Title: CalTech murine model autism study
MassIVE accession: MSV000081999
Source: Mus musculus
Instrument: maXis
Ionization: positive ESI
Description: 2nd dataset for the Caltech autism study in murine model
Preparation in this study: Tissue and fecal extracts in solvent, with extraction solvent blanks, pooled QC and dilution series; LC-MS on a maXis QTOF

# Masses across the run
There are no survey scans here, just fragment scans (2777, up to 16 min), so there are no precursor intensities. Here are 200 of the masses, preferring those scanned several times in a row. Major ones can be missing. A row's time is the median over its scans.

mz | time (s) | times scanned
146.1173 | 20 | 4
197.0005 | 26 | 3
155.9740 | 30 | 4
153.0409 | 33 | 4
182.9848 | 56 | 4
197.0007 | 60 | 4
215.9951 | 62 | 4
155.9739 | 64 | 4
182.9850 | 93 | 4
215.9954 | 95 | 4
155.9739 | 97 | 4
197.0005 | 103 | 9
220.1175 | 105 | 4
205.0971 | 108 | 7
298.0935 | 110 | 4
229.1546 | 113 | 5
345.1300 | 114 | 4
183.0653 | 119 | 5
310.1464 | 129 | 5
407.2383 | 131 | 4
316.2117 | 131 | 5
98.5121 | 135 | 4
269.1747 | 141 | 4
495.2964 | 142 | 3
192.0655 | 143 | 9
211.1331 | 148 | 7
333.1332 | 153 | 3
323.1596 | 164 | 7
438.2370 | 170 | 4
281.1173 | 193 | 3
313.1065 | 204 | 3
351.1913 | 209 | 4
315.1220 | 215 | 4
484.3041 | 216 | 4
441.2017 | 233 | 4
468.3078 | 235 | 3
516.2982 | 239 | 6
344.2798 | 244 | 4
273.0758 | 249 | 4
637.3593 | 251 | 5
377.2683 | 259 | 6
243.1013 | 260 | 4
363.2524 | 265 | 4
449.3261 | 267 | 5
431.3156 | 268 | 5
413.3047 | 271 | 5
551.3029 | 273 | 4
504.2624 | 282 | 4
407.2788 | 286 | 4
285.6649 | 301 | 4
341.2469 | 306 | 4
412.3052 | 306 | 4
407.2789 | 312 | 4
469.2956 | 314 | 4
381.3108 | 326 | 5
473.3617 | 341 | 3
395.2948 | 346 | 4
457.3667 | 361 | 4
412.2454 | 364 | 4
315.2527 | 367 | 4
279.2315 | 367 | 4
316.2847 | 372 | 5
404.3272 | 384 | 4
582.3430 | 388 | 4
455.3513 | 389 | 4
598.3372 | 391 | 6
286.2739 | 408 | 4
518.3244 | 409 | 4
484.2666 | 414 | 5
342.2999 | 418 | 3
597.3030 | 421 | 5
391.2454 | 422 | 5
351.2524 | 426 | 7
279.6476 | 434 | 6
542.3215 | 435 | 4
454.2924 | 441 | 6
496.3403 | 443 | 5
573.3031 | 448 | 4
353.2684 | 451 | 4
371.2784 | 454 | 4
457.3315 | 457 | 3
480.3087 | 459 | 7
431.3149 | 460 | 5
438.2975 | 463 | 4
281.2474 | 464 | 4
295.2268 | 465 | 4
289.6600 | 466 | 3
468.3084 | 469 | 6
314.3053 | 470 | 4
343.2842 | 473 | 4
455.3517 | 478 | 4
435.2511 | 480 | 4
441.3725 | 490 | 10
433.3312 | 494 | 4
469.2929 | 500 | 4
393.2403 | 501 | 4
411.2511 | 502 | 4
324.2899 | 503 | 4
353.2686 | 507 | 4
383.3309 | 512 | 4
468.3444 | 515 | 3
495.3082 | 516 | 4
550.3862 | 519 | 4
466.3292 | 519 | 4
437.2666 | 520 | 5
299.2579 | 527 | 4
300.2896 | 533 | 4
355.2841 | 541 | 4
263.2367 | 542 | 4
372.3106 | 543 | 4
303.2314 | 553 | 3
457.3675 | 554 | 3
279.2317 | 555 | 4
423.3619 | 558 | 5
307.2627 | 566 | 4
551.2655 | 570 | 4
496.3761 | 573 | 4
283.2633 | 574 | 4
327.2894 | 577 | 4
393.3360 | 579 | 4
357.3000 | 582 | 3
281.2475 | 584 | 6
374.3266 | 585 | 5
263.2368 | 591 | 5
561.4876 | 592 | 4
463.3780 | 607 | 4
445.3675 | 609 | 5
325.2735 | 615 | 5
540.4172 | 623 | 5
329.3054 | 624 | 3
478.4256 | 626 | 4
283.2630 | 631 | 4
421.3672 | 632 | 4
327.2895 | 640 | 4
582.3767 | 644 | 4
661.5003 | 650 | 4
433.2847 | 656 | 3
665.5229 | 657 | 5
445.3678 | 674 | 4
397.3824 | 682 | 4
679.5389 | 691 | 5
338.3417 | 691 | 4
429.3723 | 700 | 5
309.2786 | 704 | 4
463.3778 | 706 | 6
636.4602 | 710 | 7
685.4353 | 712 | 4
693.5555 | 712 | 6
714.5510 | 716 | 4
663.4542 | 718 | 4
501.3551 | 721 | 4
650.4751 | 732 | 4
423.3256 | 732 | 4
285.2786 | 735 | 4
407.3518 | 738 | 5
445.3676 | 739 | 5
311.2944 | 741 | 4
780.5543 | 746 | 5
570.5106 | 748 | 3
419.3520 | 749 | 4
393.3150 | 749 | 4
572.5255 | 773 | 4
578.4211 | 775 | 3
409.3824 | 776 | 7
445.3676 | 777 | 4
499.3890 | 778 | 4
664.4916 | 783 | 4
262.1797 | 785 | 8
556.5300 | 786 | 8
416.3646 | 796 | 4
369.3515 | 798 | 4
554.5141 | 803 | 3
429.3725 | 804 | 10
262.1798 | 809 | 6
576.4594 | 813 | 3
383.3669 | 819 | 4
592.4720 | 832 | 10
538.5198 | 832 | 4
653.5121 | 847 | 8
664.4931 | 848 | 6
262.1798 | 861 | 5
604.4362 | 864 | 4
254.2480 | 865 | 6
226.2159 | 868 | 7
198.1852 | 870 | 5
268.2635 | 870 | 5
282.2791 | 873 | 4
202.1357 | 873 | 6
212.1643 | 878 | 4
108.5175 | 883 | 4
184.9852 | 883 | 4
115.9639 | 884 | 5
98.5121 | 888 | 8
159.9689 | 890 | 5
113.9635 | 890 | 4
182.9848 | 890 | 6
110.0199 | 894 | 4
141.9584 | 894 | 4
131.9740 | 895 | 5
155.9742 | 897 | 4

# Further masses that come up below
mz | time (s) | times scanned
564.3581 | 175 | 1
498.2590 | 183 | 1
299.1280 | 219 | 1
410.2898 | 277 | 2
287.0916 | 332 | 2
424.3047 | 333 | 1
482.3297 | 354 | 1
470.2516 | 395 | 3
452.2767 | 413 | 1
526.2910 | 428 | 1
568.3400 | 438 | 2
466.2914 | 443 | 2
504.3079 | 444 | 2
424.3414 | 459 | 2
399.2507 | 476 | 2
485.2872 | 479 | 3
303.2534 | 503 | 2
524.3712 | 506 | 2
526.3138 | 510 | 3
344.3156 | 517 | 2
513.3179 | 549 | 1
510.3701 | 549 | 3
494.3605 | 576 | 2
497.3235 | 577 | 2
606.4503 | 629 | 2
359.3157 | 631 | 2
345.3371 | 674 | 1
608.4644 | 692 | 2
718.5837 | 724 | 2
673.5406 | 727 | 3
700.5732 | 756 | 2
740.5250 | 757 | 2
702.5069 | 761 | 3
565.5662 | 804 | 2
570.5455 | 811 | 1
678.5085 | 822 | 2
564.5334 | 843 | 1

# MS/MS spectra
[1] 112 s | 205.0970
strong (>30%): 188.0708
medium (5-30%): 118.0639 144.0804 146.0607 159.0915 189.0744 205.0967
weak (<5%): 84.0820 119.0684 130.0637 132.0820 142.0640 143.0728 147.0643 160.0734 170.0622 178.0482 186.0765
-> [M+H]+, C11H12N2O2, NC(Cc1c[nH]c2ccccc12)C(=O)O, Tryptophan [level 2] Ambiguous: O=C(O)CNCc1c[nH]c2ccccc12 fits too. Belongs to Organoheterocyclic compounds / Indoles and derivatives.

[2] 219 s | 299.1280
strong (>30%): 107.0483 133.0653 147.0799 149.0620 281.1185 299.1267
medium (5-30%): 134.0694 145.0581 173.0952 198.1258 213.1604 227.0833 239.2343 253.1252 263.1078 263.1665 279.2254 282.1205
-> Mass differences fit H2O to 281.1185, 2 H2O to 263.1078. Tentatively Enterolactone, O=C1OCC(Cc2cccc(O)c2)C1Cc1cccc(O)c1 (C18H18O4, [M+H]+).
Possible structures for C18H18O4 [M+H]+ (probability): Enterolactone, O=C1OCC(Cc2cccc(O)c2)C1Cc1cccc(O)c1 0.58; 3,4-bis[(4-hydroxyphenyl)methyl]oxolan-2-one, O=C1OCC(Cc2ccc(O)cc2)C1Cc1ccc(O)cc1 0.07; none of these 0.35

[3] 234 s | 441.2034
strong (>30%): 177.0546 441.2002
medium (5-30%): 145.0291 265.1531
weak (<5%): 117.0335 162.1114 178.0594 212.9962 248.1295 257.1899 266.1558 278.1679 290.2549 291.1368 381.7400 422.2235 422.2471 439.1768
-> Fragment formulas: 177.0546 C10H9O3+, 145.0291 C9H5O2+. [M+H]+ of C24H28N2O6: Diferuloyl putrescine, COc1cc(C=CC(=O)NCCCCNC(=O)C=Cc2ccc(O)c(OC)c2)ccc1O. Class: Cinnamic acids and derivatives.
Possible structures for C24H28N2O6 [M+H]+ (probability): Diferuloyl putrescine, COc1cc(C=CC(=O)NCCCCNC(=O)C=Cc2ccc(O)c(OC)c2)ccc1O 0.91; none of these 0.09

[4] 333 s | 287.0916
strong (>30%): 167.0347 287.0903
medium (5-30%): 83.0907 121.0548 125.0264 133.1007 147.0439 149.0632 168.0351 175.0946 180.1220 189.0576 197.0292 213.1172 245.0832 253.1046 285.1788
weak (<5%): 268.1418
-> [M+H]+ of C16H14O5; a weak lead is Sakuranetin, COc1cc(O)c2c(c1)OC(c1ccc(O)cc1)CC2=O or something close to it.
Possible structures for C16H14O5 [M+H]+ (probability): Sakuranetin, COc1cc(O)c2c(c1)OC(c1ccc(O)cc1)CC2=O 0.22; Helichrysetin, COc1cc(O)cc(O)c1C(=O)C=Cc1ccc(O)cc1 0.06; none of these 0.72

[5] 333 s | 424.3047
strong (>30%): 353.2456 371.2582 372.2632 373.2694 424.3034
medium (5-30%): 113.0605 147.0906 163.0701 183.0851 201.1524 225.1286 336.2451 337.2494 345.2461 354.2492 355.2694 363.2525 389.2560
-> Assigned ions: 371.2582 C24H35O3+, 363.2525 C22H35O4+, 113.0605 C6H9O2+. [M+NH4]+ of C24H38O5; a weak lead is 3-Dehydrocholic acid, CC(CCC(=O)O)C1CCC2C3C(O)CC4CC(=O)CCC4(C)C3CC(O)C12C or something close to it.

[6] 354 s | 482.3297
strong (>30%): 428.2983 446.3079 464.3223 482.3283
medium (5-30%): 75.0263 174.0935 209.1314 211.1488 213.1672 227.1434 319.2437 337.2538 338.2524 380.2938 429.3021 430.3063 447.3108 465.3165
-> Mass differences fit 2 H2O to 446.3079, 3 H2O to 428.2983. Peaks explained: 446.3079 C27H44NO2S+, 428.2983 C27H42NOS+. [M+H]+ of C27H47NO4S; a weak lead is CSCCNC(=O)CCC(C)C1CCC2C3C(O)CC4CC(O)CCC4(C)C3CC(O)C12C or something close to it. Class: Steroids and steroid derivatives.
Possible structures for C27H47NO4S [M+H]+ (probability): CSCCNC(=O)CCC(C)C1CCC2C3C(O)CC4CC(O)CCC4(C)C3CC(O)C12C 0.41; CSCCNC(=O)CCC(C)C1CCC2C3C(O)C(O)C4CC(O)CCC4(C)C3CCC12C 0.12; none of these 0.47

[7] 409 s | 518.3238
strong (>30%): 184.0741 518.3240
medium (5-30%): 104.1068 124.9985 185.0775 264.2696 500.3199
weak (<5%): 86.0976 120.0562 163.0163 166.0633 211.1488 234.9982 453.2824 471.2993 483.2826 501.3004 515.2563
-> Lipid: LPC 18:3 (C26H48NO7P, [M+H]+).

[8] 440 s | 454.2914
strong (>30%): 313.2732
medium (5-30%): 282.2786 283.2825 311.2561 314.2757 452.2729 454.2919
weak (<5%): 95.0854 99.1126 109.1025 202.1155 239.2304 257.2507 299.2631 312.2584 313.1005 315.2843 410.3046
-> Fragments: 313.2732 C19H37O3+, 282.2786 C18H36NO+. Level 3: LPE 16:0 | C21H44NO7P | [M+H]+.

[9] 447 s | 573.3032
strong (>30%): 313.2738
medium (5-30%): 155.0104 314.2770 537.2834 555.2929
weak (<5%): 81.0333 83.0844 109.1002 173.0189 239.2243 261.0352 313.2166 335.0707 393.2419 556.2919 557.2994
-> Peaks explained: 555.2929 C25H48O11P+, 537.2834 C25H46O10P+, 313.2738 C19H37O3+, 155.0104 C3H8O5P+. Lipid LPI 16:0 (C25H49O12P, [M+H]+); chains and positions are not fixed.

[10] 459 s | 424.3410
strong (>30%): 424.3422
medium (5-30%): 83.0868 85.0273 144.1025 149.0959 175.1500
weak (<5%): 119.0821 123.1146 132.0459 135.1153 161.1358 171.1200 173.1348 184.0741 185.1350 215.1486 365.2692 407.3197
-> Fragments: 365.2692 C22H37O4+, 149.0959 C10H13O+, 144.1025 C7H14NO2+. CAR 18:2, C25H45NO4, [M+H]+; acylcarnitine by its class-specific fragments.

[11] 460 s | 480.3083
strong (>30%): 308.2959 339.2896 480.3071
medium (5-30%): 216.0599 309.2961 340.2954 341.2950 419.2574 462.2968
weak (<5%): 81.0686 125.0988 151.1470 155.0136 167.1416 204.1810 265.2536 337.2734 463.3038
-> Fragment formulas: 462.2968 C23H45NO6P+, 339.2896 C21H39O3+, 337.2734 C21H37O3+, 308.2959 C20H38NO+. [M+H]+ of LPE 18:1, C23H46NO7P (rule-based lipid annotation). Double-bond position and branching are not determined.

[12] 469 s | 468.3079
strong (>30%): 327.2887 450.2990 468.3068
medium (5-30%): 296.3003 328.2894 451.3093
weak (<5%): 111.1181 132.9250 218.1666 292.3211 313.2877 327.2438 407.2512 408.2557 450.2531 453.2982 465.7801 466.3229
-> Level 3: LPE 17:0 | C22H46NO7P | [M+H]+.

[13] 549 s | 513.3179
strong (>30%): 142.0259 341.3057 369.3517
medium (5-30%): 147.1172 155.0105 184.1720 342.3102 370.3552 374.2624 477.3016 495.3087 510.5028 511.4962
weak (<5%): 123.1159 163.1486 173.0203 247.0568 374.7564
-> Tentatively the lipid LPG 18:0 (C24H49O9P, [M+H]+). This scan alone may not settle the call.

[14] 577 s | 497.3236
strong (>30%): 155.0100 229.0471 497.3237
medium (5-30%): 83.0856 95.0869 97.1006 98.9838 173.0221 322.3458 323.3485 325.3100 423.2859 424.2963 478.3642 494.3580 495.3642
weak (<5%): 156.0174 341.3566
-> Tentatively the lipid LPG O-18:1 (C24H49O8P, [M+H]+).

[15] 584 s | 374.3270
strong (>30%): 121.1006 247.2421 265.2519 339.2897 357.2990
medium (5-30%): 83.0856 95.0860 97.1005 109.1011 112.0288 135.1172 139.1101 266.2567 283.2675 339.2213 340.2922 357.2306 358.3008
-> Lipid MG 18:1 (C21H40O4, [M+NH4]+); chains and positions are not fixed.

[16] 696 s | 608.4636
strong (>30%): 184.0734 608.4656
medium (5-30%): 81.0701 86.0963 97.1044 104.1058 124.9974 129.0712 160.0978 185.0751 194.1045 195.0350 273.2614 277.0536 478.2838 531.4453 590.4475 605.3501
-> Fragments are those of a lysophosphatidylcholine. Mass fits LPC 24:0, C32H66NO7P, as [M+H]+.

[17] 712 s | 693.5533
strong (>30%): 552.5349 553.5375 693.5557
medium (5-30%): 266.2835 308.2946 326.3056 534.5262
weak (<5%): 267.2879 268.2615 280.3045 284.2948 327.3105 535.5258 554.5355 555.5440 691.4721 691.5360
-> Lipid PE-Cer 35:0;O3 (C37H77N2O7P, [M+H]+); chains and positions are not fixed.

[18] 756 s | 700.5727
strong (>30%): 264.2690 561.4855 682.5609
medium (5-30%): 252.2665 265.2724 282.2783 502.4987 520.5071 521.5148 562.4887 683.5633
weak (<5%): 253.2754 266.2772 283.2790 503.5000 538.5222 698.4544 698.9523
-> Peaks explained: 682.5609 C40H76NO7+, 520.5071 C34H66NO2+, 264.2690 C18H34N+. The fragments point to hexosylceramide: HexCer 18:1;O2/16:0, C40H77NO8, [M+H]+.

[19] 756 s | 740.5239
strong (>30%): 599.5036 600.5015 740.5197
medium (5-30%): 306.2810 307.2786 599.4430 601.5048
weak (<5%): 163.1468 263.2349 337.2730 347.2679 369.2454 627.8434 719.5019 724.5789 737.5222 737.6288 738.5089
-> phosphatidylethanolamine; PE 36:4; C41H74NO8P; [M+H]+. Sum composition; the individual chains are not resolved.

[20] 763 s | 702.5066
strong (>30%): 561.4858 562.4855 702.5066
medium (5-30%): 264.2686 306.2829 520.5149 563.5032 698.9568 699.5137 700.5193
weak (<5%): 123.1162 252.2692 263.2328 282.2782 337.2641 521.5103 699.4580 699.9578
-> Level 3: PE 33:2 | C38H72NO8P | [M+H]+. Sum composition; the individual chains are not resolved.

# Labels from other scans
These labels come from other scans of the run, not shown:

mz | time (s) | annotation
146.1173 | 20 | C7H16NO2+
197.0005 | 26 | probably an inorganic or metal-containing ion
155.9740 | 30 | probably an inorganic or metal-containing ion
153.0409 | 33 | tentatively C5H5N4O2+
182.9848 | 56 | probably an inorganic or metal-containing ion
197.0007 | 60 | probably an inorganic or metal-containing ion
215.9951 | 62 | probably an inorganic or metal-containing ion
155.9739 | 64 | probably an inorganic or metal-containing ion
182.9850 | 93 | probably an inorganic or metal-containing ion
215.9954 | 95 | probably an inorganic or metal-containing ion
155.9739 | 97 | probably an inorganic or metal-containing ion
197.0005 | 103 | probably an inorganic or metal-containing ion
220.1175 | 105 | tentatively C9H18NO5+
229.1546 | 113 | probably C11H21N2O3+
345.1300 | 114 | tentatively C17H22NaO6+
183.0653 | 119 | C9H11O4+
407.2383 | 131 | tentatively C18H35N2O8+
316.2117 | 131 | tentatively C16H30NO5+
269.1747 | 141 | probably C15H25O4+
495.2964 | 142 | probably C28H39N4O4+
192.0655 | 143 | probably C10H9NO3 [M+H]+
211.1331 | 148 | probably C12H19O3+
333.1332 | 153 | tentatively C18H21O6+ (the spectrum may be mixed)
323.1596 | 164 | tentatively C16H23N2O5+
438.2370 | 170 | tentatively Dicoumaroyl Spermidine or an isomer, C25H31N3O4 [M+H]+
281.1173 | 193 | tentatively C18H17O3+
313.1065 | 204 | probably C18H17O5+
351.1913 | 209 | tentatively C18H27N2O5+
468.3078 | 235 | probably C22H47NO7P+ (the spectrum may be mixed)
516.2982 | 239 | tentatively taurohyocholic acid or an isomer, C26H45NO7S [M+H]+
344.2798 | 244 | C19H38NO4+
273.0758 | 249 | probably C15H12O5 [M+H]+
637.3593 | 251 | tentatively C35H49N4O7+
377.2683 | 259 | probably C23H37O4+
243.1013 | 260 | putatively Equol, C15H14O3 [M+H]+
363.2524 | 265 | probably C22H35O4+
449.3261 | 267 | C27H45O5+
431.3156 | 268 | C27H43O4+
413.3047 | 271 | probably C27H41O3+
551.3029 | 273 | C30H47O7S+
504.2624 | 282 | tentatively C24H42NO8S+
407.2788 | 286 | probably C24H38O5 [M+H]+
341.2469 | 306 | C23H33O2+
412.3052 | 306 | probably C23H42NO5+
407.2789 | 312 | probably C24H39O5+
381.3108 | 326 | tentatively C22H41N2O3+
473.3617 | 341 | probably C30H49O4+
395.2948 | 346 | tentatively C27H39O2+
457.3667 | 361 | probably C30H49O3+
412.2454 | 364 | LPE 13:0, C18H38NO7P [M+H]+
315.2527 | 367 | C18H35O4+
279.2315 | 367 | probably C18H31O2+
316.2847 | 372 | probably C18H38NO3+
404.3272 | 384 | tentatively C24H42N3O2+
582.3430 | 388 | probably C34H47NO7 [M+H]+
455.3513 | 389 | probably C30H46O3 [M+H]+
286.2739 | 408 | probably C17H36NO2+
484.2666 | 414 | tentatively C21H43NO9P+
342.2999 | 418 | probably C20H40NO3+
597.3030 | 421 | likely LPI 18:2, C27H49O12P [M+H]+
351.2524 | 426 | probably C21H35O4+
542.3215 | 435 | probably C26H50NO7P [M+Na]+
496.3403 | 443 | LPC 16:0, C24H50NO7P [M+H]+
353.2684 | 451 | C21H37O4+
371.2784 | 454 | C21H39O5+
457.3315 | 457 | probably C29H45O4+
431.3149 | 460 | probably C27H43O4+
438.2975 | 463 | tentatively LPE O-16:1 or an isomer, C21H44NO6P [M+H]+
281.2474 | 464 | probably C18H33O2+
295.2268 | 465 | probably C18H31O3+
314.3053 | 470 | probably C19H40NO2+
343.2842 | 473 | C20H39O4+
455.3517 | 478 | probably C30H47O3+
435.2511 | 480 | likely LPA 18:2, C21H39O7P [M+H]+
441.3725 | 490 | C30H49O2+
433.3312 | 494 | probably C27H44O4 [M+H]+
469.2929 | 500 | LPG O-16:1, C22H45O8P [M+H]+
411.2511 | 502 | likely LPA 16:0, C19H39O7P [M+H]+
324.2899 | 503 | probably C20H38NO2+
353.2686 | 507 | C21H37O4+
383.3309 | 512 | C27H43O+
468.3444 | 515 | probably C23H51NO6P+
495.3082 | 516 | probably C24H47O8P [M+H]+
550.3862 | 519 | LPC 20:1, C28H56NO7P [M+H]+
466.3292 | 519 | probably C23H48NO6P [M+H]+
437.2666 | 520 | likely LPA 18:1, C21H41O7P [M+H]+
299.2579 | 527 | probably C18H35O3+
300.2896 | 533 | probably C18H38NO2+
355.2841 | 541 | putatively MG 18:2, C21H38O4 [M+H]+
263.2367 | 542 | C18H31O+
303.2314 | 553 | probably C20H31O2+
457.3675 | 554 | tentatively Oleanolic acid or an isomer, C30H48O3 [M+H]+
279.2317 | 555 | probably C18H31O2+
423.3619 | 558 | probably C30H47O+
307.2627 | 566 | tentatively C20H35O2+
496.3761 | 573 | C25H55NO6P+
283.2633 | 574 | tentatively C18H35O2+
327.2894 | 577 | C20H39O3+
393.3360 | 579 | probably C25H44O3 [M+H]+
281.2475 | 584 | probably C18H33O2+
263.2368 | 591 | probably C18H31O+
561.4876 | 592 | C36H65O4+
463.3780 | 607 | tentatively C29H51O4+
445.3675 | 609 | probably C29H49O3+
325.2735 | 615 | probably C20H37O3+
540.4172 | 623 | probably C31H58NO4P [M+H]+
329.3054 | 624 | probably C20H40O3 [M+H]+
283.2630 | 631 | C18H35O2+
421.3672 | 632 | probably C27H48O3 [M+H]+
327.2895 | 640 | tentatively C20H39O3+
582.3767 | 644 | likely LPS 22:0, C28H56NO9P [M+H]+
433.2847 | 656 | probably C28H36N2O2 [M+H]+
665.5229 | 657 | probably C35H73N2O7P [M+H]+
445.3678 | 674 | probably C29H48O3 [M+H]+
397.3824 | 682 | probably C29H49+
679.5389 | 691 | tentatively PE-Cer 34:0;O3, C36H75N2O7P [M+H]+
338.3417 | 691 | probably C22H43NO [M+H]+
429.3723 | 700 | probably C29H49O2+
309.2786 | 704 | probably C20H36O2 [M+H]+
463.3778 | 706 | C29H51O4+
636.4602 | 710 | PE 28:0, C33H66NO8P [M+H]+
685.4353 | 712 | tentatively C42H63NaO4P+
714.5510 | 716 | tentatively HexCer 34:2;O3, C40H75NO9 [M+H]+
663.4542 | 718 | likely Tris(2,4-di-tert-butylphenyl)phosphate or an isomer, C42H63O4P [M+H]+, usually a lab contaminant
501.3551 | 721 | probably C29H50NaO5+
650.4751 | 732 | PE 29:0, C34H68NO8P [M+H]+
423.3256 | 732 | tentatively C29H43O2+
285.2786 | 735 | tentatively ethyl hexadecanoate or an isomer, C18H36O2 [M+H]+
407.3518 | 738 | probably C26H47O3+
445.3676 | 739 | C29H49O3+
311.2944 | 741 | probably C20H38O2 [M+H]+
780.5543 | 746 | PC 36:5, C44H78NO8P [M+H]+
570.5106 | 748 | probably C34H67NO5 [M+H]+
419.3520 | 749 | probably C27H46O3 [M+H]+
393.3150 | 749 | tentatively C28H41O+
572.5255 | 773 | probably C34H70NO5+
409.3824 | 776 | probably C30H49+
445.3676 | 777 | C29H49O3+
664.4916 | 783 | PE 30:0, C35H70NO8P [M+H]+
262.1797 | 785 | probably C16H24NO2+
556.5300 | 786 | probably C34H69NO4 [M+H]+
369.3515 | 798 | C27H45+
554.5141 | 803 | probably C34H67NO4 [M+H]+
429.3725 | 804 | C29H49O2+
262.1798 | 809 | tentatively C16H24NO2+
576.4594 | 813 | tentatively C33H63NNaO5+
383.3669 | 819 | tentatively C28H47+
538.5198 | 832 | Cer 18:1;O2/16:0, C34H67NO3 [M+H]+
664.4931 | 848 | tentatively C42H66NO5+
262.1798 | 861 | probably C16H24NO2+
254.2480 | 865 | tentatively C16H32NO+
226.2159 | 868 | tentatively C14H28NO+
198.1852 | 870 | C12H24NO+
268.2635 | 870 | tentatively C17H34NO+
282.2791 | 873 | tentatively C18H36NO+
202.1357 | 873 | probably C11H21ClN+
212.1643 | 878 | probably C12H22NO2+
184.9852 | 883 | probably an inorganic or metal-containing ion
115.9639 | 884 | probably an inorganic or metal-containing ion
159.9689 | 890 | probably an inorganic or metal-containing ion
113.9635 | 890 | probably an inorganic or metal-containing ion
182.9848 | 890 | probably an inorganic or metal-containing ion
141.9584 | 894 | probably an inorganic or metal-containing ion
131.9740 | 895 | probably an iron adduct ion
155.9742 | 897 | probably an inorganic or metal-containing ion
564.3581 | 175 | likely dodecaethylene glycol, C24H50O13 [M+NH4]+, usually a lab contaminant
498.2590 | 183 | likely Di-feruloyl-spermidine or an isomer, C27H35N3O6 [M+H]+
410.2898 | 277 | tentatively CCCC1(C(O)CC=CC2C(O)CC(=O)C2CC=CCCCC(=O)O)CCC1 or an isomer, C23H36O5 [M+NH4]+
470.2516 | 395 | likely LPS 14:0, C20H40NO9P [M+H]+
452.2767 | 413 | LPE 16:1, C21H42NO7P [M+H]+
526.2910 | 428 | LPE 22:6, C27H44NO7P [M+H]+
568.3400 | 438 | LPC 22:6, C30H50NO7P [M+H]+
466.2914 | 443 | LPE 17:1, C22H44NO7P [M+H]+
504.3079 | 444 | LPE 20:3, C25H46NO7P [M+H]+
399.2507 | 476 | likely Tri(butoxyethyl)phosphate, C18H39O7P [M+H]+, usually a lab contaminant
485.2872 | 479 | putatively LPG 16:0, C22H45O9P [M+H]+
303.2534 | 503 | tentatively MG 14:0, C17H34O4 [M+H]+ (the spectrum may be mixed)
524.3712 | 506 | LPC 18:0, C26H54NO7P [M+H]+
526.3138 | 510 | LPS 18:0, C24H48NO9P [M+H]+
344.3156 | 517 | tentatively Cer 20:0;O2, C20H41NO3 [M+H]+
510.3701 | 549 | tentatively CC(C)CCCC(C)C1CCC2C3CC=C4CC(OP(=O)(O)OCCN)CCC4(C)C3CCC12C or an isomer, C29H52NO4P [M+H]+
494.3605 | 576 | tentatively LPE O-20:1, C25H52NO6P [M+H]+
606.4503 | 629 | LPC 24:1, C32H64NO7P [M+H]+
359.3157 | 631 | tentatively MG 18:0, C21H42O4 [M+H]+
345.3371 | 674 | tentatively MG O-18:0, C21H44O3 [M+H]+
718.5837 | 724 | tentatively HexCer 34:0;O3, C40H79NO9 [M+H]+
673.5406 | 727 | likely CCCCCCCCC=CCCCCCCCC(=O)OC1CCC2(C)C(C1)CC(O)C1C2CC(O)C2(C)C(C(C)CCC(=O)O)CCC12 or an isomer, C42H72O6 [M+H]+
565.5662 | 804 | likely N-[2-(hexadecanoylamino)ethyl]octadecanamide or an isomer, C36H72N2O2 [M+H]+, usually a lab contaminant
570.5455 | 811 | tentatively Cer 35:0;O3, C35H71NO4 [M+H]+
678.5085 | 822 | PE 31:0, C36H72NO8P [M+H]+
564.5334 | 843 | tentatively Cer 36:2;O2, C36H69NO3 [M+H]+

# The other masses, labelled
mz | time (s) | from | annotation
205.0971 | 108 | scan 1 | putatively Tryptophan or an isomer, C11H12N2O2 [M+H]+
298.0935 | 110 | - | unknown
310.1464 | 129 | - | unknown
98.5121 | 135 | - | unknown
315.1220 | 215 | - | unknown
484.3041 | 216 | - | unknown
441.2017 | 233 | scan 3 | Diferuloyl putrescine, C24H28N2O6 [M+H]+
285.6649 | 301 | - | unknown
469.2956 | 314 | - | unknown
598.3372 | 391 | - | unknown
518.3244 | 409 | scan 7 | LPC 18:3, C26H48NO7P [M+H]+
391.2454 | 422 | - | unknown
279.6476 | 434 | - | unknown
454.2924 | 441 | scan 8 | LPE 16:0, C21H44NO7P [M+H]+
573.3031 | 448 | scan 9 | LPI 16:0, C25H49O12P [M+H]+
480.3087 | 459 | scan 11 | LPE 18:1, C23H46NO7P [M+H]+
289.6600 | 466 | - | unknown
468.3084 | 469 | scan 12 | LPE 17:0, C22H46NO7P [M+H]+
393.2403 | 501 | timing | probably [M+H-H2O]+ of the molecule that gives 411.2511 (likely LPA 16:0)
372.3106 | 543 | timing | probably [M+NH4]+ of the molecule that gives 355.2841 (putatively MG 18:2)
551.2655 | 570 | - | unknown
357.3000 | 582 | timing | probably [M+H]+ of the molecule that gives 374.3266 (MG 18:1)
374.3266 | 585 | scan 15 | MG 18:1, C21H40O4 [M+NH4]+
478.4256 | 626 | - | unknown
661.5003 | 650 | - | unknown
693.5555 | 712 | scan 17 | PE-Cer 35:0;O3, C37H77N2O7P [M+H]+
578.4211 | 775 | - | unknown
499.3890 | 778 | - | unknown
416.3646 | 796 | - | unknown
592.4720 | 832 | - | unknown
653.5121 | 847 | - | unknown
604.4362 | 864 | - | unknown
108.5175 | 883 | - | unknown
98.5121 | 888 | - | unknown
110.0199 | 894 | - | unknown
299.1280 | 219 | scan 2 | tentatively Enterolactone, C18H18O4 [M+H]+
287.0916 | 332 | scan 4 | tentatively Sakuranetin or an isomer, C16H14O5 [M+H]+
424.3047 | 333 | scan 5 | tentatively 3-Dehydrocholic acid or an isomer, C24H38O5 [M+NH4]+
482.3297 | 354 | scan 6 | tentatively CSCCNC(=O)CCC(C)C1CCC2C3C(O)CC4CC(O)CCC4(C)C3CC(O)C12C or an isomer, C27H47NO4S [M+H]+
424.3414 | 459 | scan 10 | CAR 18:2, C25H45NO4 [M+H]+
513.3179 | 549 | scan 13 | tentatively LPG 18:0, C24H49O9P [M+H]+
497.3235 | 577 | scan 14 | tentatively LPG O-18:1, C24H49O8P [M+H]+
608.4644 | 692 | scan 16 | LPC 24:0, C32H66NO7P [M+H]+
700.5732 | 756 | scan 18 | HexCer 18:1;O2/16:0, C40H77NO8 [M+H]+
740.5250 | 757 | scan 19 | PE 36:4, C41H74NO8P [M+H]+
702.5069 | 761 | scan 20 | PE 33:2, C38H72NO8P [M+H]+

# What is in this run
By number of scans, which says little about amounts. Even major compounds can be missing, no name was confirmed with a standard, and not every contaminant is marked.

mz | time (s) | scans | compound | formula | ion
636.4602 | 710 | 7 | PE 28:0 | C33H66NO8P | [M+H]+
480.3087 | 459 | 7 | LPE 18:1 | C23H46NO7P | [M+H]+
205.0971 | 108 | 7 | putatively Tryptophan or an isomer | C11H12N2O2 | [M+H]+
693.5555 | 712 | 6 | PE-Cer 35:0;O3 | C37H77N2O7P | [M+H]+
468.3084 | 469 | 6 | LPE 17:0 | C22H46NO7P | [M+H]+
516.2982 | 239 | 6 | tentatively taurohyocholic acid or an isomer | C26H45NO7S | [M+H]+
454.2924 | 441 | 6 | LPE 16:0 | C21H44NO7P | [M+H]+
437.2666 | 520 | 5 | likely LPA 18:1 | C21H41O7P | [M+H]+
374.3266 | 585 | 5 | MG 18:1 | C21H40O4 | [M+NH4]+
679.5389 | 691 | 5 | tentatively PE-Cer 34:0;O3 | C36H75N2O7P | [M+H]+
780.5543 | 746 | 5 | PC 36:5 | C44H78NO8P | [M+H]+
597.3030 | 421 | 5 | likely LPI 18:2 | C27H49O12P | [M+H]+
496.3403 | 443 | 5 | LPC 16:0 | C24H50NO7P | [M+H]+
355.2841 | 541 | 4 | putatively MG 18:2 | C21H38O4 | [M+H]+
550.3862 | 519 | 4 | LPC 20:1 | C28H56NO7P | [M+H]+
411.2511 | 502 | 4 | likely LPA 16:0 | C19H39O7P | [M+H]+
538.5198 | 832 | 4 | Cer 18:1;O2/16:0 | C34H67NO3 | [M+H]+
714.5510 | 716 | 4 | tentatively HexCer 34:2;O3 | C40H75NO9 | [M+H]+
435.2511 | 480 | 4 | likely LPA 18:2 | C21H39O7P | [M+H]+
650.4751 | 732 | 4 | PE 29:0 | C34H68NO8P | [M+H]+
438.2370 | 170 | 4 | tentatively Dicoumaroyl Spermidine or an isomer | C25H31N3O4 | [M+H]+
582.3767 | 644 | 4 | likely LPS 22:0 | C28H56NO9P | [M+H]+
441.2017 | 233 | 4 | Diferuloyl putrescine | C24H28N2O6 | [M+H]+
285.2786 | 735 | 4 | tentatively ethyl hexadecanoate or an isomer | C18H36O2 | [M+H]+
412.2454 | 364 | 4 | LPE 13:0 | C18H38NO7P | [M+H]+
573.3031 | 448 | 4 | LPI 16:0 | C25H49O12P | [M+H]+
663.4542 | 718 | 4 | likely Tris(2,4-di-tert-butylphenyl)phosphate or an isomer, usually a lab contaminant | C42H63O4P | [M+H]+
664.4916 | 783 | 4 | PE 30:0 | C35H70NO8P | [M+H]+
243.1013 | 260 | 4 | putatively Equol | C15H14O3 | [M+H]+
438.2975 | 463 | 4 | tentatively LPE O-16:1 or an isomer | C21H44NO6P | [M+H]+
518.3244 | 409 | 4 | LPC 18:3 | C26H48NO7P | [M+H]+
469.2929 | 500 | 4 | LPG O-16:1 | C22H45O8P | [M+H]+
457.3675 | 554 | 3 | tentatively Oleanolic acid or an isomer | C30H48O3 | [M+H]+
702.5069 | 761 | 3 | PE 33:2 | C38H72NO8P | [M+H]+
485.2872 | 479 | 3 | putatively LPG 16:0 | C22H45O9P | [M+H]+
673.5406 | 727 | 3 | likely CCCCCCCCC=CCCCCCCCC(=O)OC1CCC2(C)C(C1)CC(O)C1C2CC(O)C2(C)C(C(C)CCC(=O)O)CCC12 or an isomer | C42H72O6 | [M+H]+
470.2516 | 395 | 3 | likely LPS 14:0 | C20H40NO9P | [M+H]+
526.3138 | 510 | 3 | LPS 18:0 | C24H48NO9P | [M+H]+
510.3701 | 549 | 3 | tentatively CC(C)CCCC(C)C1CCC2C3CC=C4CC(OP(=O)(O)OCCN)CCC4(C)C3CCC12C or an isomer | C29H52NO4P | [M+H]+
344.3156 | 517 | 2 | tentatively Cer 20:0;O2 | C20H41NO3 | [M+H]+
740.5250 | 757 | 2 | PE 36:4 | C41H74NO8P | [M+H]+
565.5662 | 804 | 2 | likely N-[2-(hexadecanoylamino)ethyl]octadecanamide or an isomer, usually a lab contaminant | C36H72N2O2 | [M+H]+
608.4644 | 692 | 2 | LPC 24:0 | C32H66NO7P | [M+H]+
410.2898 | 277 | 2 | tentatively CCCC1(C(O)CC=CC2C(O)CC(=O)C2CC=CCCCC(=O)O)CCC1 or an isomer | C23H36O5 | [M+NH4]+
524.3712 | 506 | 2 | LPC 18:0 | C26H54NO7P | [M+H]+
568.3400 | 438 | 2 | LPC 22:6 | C30H50NO7P | [M+H]+
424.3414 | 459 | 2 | CAR 18:2 | C25H45NO4 | [M+H]+
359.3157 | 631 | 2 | tentatively MG 18:0 | C21H42O4 | [M+H]+
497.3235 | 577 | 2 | tentatively LPG O-18:1 | C24H49O8P | [M+H]+
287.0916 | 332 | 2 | tentatively Sakuranetin or an isomer | C16H14O5 | [M+H]+
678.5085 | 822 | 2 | PE 31:0 | C36H72NO8P | [M+H]+
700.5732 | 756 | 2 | HexCer 18:1;O2/16:0 | C40H77NO8 | [M+H]+
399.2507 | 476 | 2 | likely Tri(butoxyethyl)phosphate, usually a lab contaminant | C18H39O7P | [M+H]+
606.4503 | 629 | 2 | LPC 24:1 | C32H64NO7P | [M+H]+
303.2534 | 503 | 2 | tentatively MG 14:0 (the spectrum may be mixed) | C17H34O4 | [M+H]+
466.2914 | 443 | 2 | LPE 17:1 | C22H44NO7P | [M+H]+
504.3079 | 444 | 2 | LPE 20:3 | C25H46NO7P | [M+H]+
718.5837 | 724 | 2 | tentatively HexCer 34:0;O3 | C40H79NO9 | [M+H]+
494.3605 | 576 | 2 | tentatively LPE O-20:1 | C25H52NO6P | [M+H]+
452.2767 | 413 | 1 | LPE 16:1 | C21H42NO7P | [M+H]+
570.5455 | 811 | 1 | tentatively Cer 35:0;O3 | C35H71NO4 | [M+H]+
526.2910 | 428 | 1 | LPE 22:6 | C27H44NO7P | [M+H]+
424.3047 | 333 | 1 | tentatively 3-Dehydrocholic acid or an isomer | C24H38O5 | [M+NH4]+
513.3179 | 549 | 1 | tentatively LPG 18:0 | C24H49O9P | [M+H]+
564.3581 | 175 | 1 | likely dodecaethylene glycol, usually a lab contaminant | C24H50O13 | [M+NH4]+
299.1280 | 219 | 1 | tentatively Enterolactone | C18H18O4 | [M+H]+
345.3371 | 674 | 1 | tentatively MG O-18:0 | C21H44O3 | [M+H]+
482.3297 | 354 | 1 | tentatively CSCCNC(=O)CCC(C)C1CCC2C3C(O)CC4CC(O)CCC4(C)C3CC(O)C12C or an isomer | C27H47NO4S | [M+H]+
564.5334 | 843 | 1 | tentatively Cer 36:2;O2 | C36H69NO3 | [M+H]+
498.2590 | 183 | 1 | likely Di-feruloyl-spermidine or an isomer | C27H35N3O6 | [M+H]+